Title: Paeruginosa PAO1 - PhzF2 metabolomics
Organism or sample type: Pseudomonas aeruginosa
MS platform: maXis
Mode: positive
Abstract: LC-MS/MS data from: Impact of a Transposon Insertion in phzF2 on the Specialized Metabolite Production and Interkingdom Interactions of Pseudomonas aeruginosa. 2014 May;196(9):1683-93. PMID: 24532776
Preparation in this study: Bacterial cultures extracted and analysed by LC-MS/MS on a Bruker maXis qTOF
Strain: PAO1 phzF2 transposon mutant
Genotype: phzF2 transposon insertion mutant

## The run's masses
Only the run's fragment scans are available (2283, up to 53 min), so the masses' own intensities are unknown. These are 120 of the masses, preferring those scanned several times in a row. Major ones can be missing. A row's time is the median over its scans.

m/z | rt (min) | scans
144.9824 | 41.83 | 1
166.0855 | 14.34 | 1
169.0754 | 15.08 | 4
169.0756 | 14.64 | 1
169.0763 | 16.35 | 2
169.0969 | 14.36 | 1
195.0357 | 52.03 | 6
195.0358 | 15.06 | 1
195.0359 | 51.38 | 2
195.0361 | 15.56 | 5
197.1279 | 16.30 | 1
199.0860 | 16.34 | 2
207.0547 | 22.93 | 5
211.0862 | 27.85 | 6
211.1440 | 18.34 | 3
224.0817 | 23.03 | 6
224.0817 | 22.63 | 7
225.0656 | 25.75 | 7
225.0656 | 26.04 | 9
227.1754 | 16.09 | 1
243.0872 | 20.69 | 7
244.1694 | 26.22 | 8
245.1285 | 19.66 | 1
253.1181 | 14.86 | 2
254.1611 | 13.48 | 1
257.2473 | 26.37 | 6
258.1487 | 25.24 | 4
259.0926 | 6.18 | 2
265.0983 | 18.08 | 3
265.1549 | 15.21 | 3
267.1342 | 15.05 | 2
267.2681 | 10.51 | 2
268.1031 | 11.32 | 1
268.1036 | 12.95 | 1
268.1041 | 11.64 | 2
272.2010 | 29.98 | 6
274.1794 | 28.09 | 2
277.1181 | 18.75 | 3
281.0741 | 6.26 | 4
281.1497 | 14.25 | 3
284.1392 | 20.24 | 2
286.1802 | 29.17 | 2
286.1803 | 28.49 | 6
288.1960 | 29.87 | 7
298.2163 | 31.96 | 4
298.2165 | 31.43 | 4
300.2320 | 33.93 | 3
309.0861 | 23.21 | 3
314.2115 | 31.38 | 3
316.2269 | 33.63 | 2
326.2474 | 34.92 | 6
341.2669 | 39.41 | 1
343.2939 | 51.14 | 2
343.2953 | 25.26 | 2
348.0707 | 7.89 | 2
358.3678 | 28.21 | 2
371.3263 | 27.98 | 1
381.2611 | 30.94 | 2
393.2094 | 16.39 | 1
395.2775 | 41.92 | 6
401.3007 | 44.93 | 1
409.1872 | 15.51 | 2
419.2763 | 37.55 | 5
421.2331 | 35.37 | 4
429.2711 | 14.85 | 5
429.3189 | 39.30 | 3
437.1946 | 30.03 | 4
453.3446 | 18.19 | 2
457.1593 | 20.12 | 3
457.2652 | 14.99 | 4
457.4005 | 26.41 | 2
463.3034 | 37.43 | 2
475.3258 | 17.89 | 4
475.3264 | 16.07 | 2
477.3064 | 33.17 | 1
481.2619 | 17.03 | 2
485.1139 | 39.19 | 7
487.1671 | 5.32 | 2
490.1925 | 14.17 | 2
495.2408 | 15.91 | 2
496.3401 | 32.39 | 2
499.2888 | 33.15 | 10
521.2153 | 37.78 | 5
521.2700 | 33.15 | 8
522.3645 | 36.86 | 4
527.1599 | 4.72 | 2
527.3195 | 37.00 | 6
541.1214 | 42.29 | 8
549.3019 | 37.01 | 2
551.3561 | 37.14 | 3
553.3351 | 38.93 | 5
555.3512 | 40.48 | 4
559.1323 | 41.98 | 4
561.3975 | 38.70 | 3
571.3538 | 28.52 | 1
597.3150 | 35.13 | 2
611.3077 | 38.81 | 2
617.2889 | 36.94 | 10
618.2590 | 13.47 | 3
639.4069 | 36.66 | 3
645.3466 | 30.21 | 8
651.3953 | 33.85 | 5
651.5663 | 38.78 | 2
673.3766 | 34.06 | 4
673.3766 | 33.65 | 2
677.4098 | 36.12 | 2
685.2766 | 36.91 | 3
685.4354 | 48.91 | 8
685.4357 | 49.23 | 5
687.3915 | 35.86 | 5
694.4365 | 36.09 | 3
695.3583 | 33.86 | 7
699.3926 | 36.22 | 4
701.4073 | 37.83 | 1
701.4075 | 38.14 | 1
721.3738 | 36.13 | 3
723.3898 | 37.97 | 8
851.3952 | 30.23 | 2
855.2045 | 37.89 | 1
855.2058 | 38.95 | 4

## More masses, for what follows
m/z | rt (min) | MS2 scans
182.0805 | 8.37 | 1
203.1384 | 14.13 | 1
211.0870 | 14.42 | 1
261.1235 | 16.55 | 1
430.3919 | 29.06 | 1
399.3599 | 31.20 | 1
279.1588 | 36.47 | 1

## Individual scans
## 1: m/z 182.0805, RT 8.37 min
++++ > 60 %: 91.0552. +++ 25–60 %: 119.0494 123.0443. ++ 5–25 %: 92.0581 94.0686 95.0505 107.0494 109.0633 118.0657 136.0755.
Likely Tyrosine, NC(Cc1ccc(O)cc1)C(=O)O (C9H11NO3, [M+H]+).
Candidates for C9H11NO3 [M+H]+, with the chance of each:
  Tyrosine, NC(Cc1ccc(O)cc1)C(=O)O (0.86)
  other (0.14)
Peaks:
  91.0552 = C7H7+ benzyl/tropylium
  95.0505 = C6H7O+ loss of C3H5NO2
  107.0494 = C7H7O+ hydroxybenzyl
  109.0633 = C7H9O+ loss of C2H3NO2
  118.0657 = C8H8N+ loss of CH2O2 + H2O
  119.0494 = C8H7O+ loss of CH5NO2
  123.0443 = C7H7O2+ loss of C2H5NO
  136.0755 = C8H10NO+ tyrosine immonium

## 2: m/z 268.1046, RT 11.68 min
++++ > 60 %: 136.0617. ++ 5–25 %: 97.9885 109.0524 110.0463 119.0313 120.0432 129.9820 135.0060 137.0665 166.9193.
Tentatively Adenosine, Nc1ncnc2c1ncn2C1OC(CO)C(O)C1O (C10H13N5O4, [M+H]+).
Candidates for C10H13N5O4 [M+H]+, with the chance of each:
  Adenosine, Nc1ncnc2c1ncn2C1OC(CO)C(O)C1O (0.58)
  other (0.42)
Peaks:
  97.9885 = C3NO3+
  136.0617 = C5H6N5+

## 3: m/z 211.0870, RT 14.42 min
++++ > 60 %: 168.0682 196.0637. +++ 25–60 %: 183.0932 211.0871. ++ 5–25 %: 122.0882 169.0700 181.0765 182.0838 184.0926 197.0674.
Tentative: Pyocyanin (C13H10N2O, [M+H]+), Cn1c2cccc(=O)c-2nc2ccccc21, or a close isomer.
Peaks:
  181.0765 = C12H9N2+ loss of CH2O
  183.0932 = C12H11N2+ loss of CO
  211.0871 = C13H11N2O+ (precursor)

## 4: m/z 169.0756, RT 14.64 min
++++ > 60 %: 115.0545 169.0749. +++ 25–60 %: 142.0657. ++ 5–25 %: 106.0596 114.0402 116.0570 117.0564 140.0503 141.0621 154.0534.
[M+H]+ of C11H8N2; probably 5-Carboline, c1ccc2c(c1)[nH]c1ccncc12 or a near isomer. Class: Indoles and derivatives.
Peaks:
  115.0545 = C9H7+ loss of C2H2N2
  140.0503 = C10H6N+ loss of CH3N
  142.0657 = C10H8N+ loss of HCN
  169.0749 = C11H9N2+ (precursor)

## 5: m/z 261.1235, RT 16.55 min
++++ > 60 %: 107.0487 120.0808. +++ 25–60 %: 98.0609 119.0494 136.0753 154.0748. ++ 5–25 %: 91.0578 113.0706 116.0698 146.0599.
Tentatively cyclo(tyrosyl-prolyl), O=C1NC(Cc2ccc(O)cc2)C(=O)N2CCCC12 or a related isomer (C14H16N2O3, [M+H]+).
Peaks:
  98.0609 = C5H8NO+
  107.0487 = C7H7O+
  113.0706 = C5H9N2O+
  116.0698 = C5H10NO2+
  119.0494 = C8H7O+
  120.0808 = C8H10N+
  136.0753 = C8H10NO+
  146.0599 = C9H8NO+

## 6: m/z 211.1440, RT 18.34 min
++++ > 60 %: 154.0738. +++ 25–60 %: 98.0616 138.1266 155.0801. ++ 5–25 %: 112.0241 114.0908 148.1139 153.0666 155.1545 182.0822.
Tentatively Cyclo(proline-leucine), CC(C)CC1NC(=O)C2CCCN2C1=O or a related isomer (C11H18N2O2, [M+H]+).
Peaks:
  98.0616 = C5H8NO+
  114.0908 = C6H12NO+ loss of C5H7NO
  138.1266 = C9H16N+ loss of C2H3NO2
  153.0666 = C7H9N2O2+ loss of C4H10
  155.1545 = C9H19N2+ loss of C2O2

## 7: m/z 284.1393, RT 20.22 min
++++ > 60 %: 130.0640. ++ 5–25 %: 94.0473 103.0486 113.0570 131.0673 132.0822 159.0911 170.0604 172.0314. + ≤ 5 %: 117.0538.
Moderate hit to cyclo(L-Trp-L-Pro), O=C1NC(Cc2c[nH]c3ccccc23)C(=O)N2CCCC12; C16H17N3O2 as [M+H]+. The formula is firmer than the structure.
Peaks:
  130.0640 = C9H8N+
  132.0822 = C9H10N+
  159.0911 = C10H11N2+
  170.0604 = C11H8NO+

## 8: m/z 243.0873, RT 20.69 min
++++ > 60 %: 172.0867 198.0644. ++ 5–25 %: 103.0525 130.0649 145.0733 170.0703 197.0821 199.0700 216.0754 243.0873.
Level 3: C12H10N4O2 | [M+H]+ | lumichrome or isomer | Cc1cc2nc3[nH]c(=O)[nH]c(=O)c3nc2cc1C.
Peaks:
  130.0649 = C9H8N+
  170.0703 = C10H8N3+ loss of C2H3NO2
  172.0867 = C10H10N3+ loss of C2HNO2
  197.0821 = C11H9N4+ loss of CH2O2
  198.0644 = C11H8N3O+ loss of CH3NO
  216.0754 = C11H10N3O2+ loss of HCN
  243.0873 = C12H11N4O2+ (precursor)

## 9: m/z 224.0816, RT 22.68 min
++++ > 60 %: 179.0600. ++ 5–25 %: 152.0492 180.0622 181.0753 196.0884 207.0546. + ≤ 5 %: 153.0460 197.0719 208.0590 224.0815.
C13H9N3O, [M+H]+: phenazine-1-carboxamide or an isomer (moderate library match). NC(=O)c1cccc2nc3ccccc3nc12.
Peaks:
  152.0492 = C11H6N+ loss of C2H4N2O
  179.0600 = C12H7N2+ loss of CH3NO
  197.0719 = C12H9N2O+ loss of HCN
  207.0546 = C13H7N2O+ loss of NH3
  224.0815 = C13H10N3O+ (precursor)

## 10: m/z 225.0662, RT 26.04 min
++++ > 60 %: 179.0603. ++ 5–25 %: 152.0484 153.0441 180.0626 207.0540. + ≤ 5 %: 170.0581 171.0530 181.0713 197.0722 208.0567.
C13H8N2O2, seen as [M+H]+. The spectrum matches phenazine-1-carboxylic acid, O=C(O)c1cccc2nc3ccccc3nc12 (MSI level 2). Regioisomers cannot be ruled out by MS2.
Peaks:
  152.0484 = C11H6N+ loss of C2H3NO2
  179.0603 = C12H7N2+ loss of CH2O2
  197.0722 = C12H9N2O+ loss of CO
  207.0540 = C13H7N2O+ loss of H2O

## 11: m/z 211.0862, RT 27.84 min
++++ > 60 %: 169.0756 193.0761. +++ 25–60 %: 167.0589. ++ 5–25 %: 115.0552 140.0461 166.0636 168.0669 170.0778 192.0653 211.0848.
Tentative: 1-acetyl beta carboline (C13H10N2O, [M+H]+), CC(=O)c1nccc2c1[nH]c1ccccc12, or a close isomer.
Peaks:
  166.0636 = C12H8N+ loss of CH3NO
  167.0589 = C11H7N2+ loss of C2H4O
  169.0756 = C11H9N2+ loss of C2H2O
  193.0761 = C13H9N2+ loss of H2O
  211.0848 = C13H11N2O+ (precursor)

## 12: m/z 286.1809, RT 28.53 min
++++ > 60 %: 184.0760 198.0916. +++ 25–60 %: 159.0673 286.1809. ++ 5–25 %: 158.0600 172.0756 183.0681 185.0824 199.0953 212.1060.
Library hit: CCCCCC=CCc1c(C)c(O)c2ccccc2[n+]1[O-]; C18H23NO2; [M+H]+.
Peaks:
  158.0600 = C10H8NO+
  172.0756 = C11H10NO+
  184.0760 = C12H10NO+
  198.0916 = C13H12NO+ loss of C5H12O
  212.1060 = C14H14NO+ loss of C4H10O
  286.1809 = C18H24NO2+ (precursor)

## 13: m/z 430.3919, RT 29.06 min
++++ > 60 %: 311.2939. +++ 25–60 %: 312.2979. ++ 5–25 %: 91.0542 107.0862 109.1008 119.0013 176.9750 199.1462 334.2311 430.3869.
Tentatively bis(2-hydroxyethyl)-methyl-(2-octadecanoyloxyethyl)azanium, CCCCCCCCCCCCCCCCCC(=O)OCC[N+](C)(CCO)CCO or a related isomer (C25H52NO4, [M]+). This scan alone may not settle the call.
Peaks:
  91.0542 = C7H7+
  107.0862 = C8H11+
  109.1008 = C8H13+
  311.2939 = C20H39O2+
  430.3869 = C25H52NO4+ (precursor)

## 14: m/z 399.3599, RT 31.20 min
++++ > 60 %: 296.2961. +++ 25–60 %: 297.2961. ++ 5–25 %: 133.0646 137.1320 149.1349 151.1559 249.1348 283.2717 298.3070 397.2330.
Tentatively pendecamaine, CCCCCCCCCCCCCCCC(=O)NCCC[N+](C)(C)CC(=O)[O-] or a related isomer (C23H46N2O3, [M+H]+).
Peaks:
  133.0646 = C9H9O+
  137.1320 = C10H17+
  296.2961 = C19H38NO+

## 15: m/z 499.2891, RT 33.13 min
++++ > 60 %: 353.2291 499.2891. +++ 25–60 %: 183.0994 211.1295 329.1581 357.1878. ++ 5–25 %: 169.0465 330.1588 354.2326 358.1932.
Tentatively CCCCCCCC(CC(=O)O)OC(=O)CC(CCCCC)OC1OC(C)C(O)C(O)C1O or a related isomer (C24H44O9, [M+Na]+). Class: Fatty Acyls.
Candidates for C24H44O9 [M+Na]+, with the chance of each:
  CCCCCCCC(CC(=O)O)OC(=O)CC(CCCCC)OC1OC(C)C(O)C(O)C1O (0.14)
  CCCCCCCC(CC(=O)OC(CCCCC)CC(=O)O)OC1OC(C)C(O)C(O)C1O (in silico) (0.05)
  other (0.81)
Peaks:
  169.0465 = C6H10NaO4+
  183.0994 = C8H16NaO3+
  211.1295 = C10H20NaO3+
  353.2291 = C18H34NaO5+
  499.2891 = C24H44NaO9+ (precursor)

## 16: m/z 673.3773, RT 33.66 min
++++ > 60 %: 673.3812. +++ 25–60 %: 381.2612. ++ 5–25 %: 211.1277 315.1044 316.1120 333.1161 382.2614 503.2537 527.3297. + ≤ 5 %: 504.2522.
Tentatively Rha-Rha-C10-C10, CCCCCCCC(CC(=O)O)OC(=O)CC(CCCCCCC)OC1OC(C)C(O)C(O)C1OC1OC(C)C(O)C(O)C1O or a related isomer (C32H58O13, [M+Na]+).
Peaks:
  503.2537 = C24H39O11+
  673.3812 = C32H58NaO13+ (precursor)

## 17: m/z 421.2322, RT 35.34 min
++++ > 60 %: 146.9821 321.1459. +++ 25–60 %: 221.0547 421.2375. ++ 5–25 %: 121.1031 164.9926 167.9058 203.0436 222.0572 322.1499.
Formula C18H39O7P, ion [M+Na]+. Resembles Tri(butoxyethyl)phosphate (C(C)CCOCCOP(=O)(OCCOCCCC)OCCOCCCC) but not peak for peak; possibly an isomer.
Peaks:
  146.9821 = C2H5NaO4P+
  203.0436 = C6H13NaO4P+
  221.0547 = C6H15NaO5P+
  321.1459 = C12H27NaO6P+
  421.2375 = C18H39NaO7P+ (precursor)

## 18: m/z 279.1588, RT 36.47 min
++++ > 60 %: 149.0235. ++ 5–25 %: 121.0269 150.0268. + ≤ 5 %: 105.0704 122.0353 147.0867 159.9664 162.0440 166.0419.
Level 2: Dibutyl phthalate | C16H22O4 | [M+H]+ | CCCCOC(=O)c1ccccc1C(=O)OCCCC The isomer Diisobutyl phthalate (CC(C)COC(=O)c1ccccc1C(=O)OCC(C)C) fits about as well.
Peaks:
  121.0269 = C7H5O2+
  149.0235 = C8H5O3+

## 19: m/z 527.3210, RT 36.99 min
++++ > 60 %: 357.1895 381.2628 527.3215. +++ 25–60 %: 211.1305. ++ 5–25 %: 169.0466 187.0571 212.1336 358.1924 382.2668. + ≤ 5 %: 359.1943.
[M+Na]+ of C26H48O9; probably Rha-C10-C10, CCCCCCCC(CC(=O)O)OC(=O)CC(CCCCCCC)OC1OC(C)C(O)C(O)C1O or a near isomer.
Peaks:
  169.0466 = C6H10NaO4+
  187.0571 = C6H12NaO5+
  211.1305 = C10H20NaO3+
  527.3215 = C26H48NaO9+ (precursor)

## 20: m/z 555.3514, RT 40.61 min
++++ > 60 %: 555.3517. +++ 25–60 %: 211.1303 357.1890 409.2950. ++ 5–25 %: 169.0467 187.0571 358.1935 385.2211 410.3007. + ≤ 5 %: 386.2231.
Tentatively CCCCCCCCCC(CC(=O)O)OC(=O)CC(CCCCCCC)OC1OC(C)C(O)C(O)C1O or a related isomer (C28H52O9, [M+Na]+). Class: Fatty Acyls.
Candidates for C28H52O9 [M+Na]+, with the chance of each:
  CCCCCCCCCC(CC(=O)O)OC(=O)CC(CCCCCCC)OC1OC(C)C(O)C(O)C1O (0.40)
  CCCCCCCCCC(CC(=O)OC(CCCCCCC)CC(=O)O)OC1OC(C)C(O)C(O)C1O (0.15)
  other (0.45)
Peaks:
  169.0467 = C6H10NaO4+
  187.0571 = C6H12NaO5+
  211.1303 = C10H20NaO3+
  555.3517 = C28H52NaO9+ (precursor)

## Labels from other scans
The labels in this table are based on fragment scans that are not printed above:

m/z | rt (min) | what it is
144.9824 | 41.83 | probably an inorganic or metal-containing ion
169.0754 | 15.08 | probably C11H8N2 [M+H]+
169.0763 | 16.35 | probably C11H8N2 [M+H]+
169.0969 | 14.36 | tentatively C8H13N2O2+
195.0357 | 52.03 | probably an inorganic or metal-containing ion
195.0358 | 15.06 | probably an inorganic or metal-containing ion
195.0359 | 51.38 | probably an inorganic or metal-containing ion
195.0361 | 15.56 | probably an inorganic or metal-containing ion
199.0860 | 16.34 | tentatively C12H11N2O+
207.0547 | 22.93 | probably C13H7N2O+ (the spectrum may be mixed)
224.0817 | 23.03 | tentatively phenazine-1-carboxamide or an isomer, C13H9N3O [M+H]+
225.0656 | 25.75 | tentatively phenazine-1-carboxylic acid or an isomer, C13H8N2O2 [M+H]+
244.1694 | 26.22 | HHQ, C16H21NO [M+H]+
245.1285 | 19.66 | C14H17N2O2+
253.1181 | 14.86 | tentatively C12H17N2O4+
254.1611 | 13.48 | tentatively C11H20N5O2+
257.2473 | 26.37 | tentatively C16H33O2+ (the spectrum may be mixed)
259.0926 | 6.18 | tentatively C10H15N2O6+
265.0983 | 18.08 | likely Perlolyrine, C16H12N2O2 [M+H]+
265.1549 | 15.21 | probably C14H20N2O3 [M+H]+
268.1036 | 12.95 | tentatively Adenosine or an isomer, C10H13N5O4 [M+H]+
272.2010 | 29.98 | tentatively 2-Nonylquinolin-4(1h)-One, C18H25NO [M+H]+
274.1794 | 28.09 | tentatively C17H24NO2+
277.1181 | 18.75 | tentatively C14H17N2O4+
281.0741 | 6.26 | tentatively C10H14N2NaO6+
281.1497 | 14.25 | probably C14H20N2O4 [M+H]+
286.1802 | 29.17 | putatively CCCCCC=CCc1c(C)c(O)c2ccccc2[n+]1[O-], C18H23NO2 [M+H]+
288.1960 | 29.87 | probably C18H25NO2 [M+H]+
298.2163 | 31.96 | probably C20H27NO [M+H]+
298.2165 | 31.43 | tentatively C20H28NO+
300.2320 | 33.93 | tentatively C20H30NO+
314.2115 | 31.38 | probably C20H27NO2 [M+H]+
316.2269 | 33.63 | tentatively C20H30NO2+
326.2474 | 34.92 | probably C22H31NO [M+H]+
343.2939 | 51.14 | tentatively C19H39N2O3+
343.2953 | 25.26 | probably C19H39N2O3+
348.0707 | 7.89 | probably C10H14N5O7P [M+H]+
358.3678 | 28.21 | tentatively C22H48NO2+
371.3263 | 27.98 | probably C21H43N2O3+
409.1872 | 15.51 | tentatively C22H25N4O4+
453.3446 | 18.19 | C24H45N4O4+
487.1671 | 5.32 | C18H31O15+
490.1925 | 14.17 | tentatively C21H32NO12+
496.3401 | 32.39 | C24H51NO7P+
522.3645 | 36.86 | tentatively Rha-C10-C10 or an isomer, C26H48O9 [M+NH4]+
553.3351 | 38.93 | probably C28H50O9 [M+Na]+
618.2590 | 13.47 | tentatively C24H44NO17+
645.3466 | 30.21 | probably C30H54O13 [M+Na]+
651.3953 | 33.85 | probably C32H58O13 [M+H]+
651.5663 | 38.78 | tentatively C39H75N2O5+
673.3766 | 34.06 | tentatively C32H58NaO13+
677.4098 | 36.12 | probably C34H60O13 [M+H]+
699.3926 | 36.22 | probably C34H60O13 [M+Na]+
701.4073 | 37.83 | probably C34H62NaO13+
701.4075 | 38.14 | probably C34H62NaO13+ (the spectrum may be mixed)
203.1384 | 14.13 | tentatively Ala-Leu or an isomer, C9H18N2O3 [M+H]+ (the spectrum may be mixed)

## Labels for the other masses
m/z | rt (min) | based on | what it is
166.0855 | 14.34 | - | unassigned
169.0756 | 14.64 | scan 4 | likely 5-Carboline or an isomer, C11H8N2 [M+H]+
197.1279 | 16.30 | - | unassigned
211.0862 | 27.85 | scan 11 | tentatively 1-acetyl beta carboline or an isomer, C13H10N2O [M+H]+
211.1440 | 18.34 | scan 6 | tentatively Cyclo(proline-leucine) or an isomer, C11H18N2O2 [M+H]+
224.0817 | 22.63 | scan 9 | tentatively phenazine-1-carboxamide or an isomer, C13H9N3O [M+H]+
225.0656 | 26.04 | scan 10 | putatively phenazine-1-carboxylic acid, C13H8N2O2 [M+H]+
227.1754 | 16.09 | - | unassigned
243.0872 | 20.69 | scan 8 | tentatively lumichrome or an isomer, C12H10N4O2 [M+H]+
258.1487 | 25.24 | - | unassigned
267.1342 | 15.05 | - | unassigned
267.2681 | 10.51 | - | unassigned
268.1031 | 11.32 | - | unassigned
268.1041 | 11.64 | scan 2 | tentatively Adenosine, C10H13N5O4 [M+H]+
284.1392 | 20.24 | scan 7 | tentatively cyclo(L-Trp-L-Pro) or an isomer, C16H17N3O2 [M+H]+
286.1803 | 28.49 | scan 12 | putatively CCCCCC=CCc1c(C)c(O)c2ccccc2[n+]1[O-], C18H23NO2 [M+H]+
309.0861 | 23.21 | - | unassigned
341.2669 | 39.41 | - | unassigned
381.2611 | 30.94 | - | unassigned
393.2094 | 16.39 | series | likely a PEG-type polymer or detergent, one of a series 44.026 Da apart in neutral mass
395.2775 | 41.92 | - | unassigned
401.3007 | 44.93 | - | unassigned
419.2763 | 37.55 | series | likely a PEG-type polymer or detergent, one of a series 44.026 Da apart in neutral mass
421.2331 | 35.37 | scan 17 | tentatively Tri(butoxyethyl)phosphate or an isomer, C18H39O7P [M+Na]+, usually a lab contaminant
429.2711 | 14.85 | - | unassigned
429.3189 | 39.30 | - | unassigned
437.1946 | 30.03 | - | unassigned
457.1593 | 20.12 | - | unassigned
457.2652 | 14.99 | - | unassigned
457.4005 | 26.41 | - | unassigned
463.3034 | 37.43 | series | likely a PEG-type polymer or detergent, one of a series 44.026 Da apart in neutral mass
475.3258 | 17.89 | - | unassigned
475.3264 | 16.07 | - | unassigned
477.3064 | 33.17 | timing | probably [M+H]+ of the molecule that gives 499.2888 (C24H44O9)
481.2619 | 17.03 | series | likely a PEG-type polymer or detergent, one of a series 44.026 Da apart in neutral mass
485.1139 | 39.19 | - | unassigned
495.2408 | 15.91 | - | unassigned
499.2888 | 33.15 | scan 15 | tentatively CCCCCCCC(CC(=O)O)OC(=O)CC(CCCCC)OC1OC(C)C(O)C(O)C1O or an isomer, C24H44O9 [M+Na]+
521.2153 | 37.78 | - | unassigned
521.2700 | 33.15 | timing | probably [M+2Na-H]+ of the molecule that gives 499.2888 (C24H44O9)
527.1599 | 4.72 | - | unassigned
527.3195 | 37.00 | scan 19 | likely Rha-C10-C10 or an isomer, C26H48O9 [M+Na]+
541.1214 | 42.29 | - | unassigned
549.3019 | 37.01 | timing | probably [M+2Na-H]+ of the molecule that gives 527.3195 (likely Rha-C10-C10 or an isomer)
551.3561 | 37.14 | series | likely a PEG-type polymer or detergent, one of a series 44.026 Da apart in neutral mass
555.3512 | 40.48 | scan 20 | tentatively CCCCCCCCCC(CC(=O)O)OC(=O)CC(CCCCCCC)OC1OC(C)C(O)C(O)C1O or an isomer, C28H52O9 [M+Na]+
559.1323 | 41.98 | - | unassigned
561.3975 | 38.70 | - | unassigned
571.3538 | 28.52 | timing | probably [2M+H]+ of the molecule that gives 286.1803 (putatively CCCCCC=CCc1c(C)c(O)c2ccccc2[n+]1[O-])
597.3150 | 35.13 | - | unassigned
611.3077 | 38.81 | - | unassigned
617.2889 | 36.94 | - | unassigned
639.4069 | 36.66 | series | likely a PEG-type polymer or detergent, one of a series 44.026 Da apart in neutral mass
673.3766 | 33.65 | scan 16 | tentatively Rha-Rha-C10-C10 or an isomer, C32H58O13 [M+Na]+
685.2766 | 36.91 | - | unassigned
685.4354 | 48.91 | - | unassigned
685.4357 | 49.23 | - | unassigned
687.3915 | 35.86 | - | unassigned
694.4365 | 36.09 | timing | probably [M+NH4]+ of the molecule that gives 677.4098 (C34H60O13)
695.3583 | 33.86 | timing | probably [M+2Na-H]+ of the molecule that gives 651.3953 (C32H58O13)
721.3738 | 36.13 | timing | probably [M+2Na-H]+ of the molecule that gives 677.4098 (C34H60O13)
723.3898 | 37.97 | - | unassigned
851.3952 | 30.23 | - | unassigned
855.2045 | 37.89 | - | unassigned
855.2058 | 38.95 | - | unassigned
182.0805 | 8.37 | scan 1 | likely Tyrosine, C9H11NO3 [M+H]+
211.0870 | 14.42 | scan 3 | tentatively Pyocyanin or an isomer, C13H10N2O [M+H]+
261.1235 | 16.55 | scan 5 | tentatively cyclo(tyrosyl-prolyl) or an isomer, C14H16N2O3 [M+H]+
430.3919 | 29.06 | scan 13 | tentatively bis(2-hydroxyethyl)-methyl-(2-octadecanoyloxyethyl)azanium or an isomer, C25H52NO4 [M]+, usually a lab contaminant
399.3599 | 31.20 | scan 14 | tentatively pendecamaine or an isomer, C23H46N2O3 [M+H]+, usually a lab contaminant
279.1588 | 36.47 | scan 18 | putatively Dibutyl phthalate or an isomer, C16H22O4 [M+H]+, usually a lab contaminant

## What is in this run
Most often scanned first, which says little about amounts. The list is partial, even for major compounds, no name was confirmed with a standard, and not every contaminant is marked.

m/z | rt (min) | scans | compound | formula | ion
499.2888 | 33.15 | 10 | tentatively CCCCCCCC(CC(=O)O)OC(=O)CC(CCCCC)OC1OC(C)C(O)C(O)C1O or an isomer | C24H44O9 | [M+Na]+
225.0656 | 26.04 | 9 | putatively phenazine-1-carboxylic acid | C13H8N2O2 | [M+H]+
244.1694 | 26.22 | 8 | HHQ | C16H21NO | [M+H]+
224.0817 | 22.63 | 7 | tentatively phenazine-1-carboxamide or an isomer | C13H9N3O | [M+H]+
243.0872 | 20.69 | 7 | tentatively lumichrome or an isomer | C12H10N4O2 | [M+H]+
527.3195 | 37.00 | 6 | likely Rha-C10-C10 or an isomer | C26H48O9 | [M+Na]+
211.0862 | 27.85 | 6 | tentatively 1-acetyl beta carboline or an isomer | C13H10N2O | [M+H]+
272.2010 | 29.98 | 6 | tentatively 2-Nonylquinolin-4(1h)-One | C18H25NO | [M+H]+
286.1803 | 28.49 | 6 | putatively CCCCCC=CCc1c(C)c(O)c2ccccc2[n+]1[O-] | C18H23NO2 | [M+H]+
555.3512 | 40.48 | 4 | tentatively CCCCCCCCCC(CC(=O)O)OC(=O)CC(CCCCCCC)OC1OC(C)C(O)C(O)C1O or an isomer | C28H52O9 | [M+Na]+
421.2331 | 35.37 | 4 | tentatively Tri(butoxyethyl)phosphate or an isomer, usually a lab contaminant | C18H39O7P | [M+Na]+
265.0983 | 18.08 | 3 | likely Perlolyrine | C16H12N2O2 | [M+H]+
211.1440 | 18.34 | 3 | tentatively Cyclo(proline-leucine) or an isomer | C11H18N2O2 | [M+H]+
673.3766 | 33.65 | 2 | tentatively Rha-Rha-C10-C10 or an isomer | C32H58O13 | [M+Na]+
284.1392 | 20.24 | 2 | tentatively cyclo(L-Trp-L-Pro) or an isomer | C16H17N3O2 | [M+H]+
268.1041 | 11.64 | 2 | tentatively Adenosine | C10H13N5O4 | [M+H]+
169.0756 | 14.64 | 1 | likely 5-Carboline or an isomer | C11H8N2 | [M+H]+
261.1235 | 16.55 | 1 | tentatively cyclo(tyrosyl-prolyl) or an isomer | C14H16N2O3 | [M+H]+
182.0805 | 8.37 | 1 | likely Tyrosine | C9H11NO3 | [M+H]+
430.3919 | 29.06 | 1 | tentatively bis(2-hydroxyethyl)-methyl-(2-octadecanoyloxyethyl)azanium or an isomer, usually a lab contaminant | C25H52NO4 | [M]+
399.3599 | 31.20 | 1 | tentatively pendecamaine or an isomer, usually a lab contaminant | C23H46N2O3 | [M+H]+
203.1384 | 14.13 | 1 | tentatively Ala-Leu or an isomer (the spectrum may be mixed) | C9H18N2O3 | [M+H]+
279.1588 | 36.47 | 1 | putatively Dibutyl phthalate or an isomer, usually a lab contaminant | C16H22O4 | [M+H]+
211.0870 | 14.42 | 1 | tentatively Pyocyanin or an isomer | C13H10N2O | [M+H]+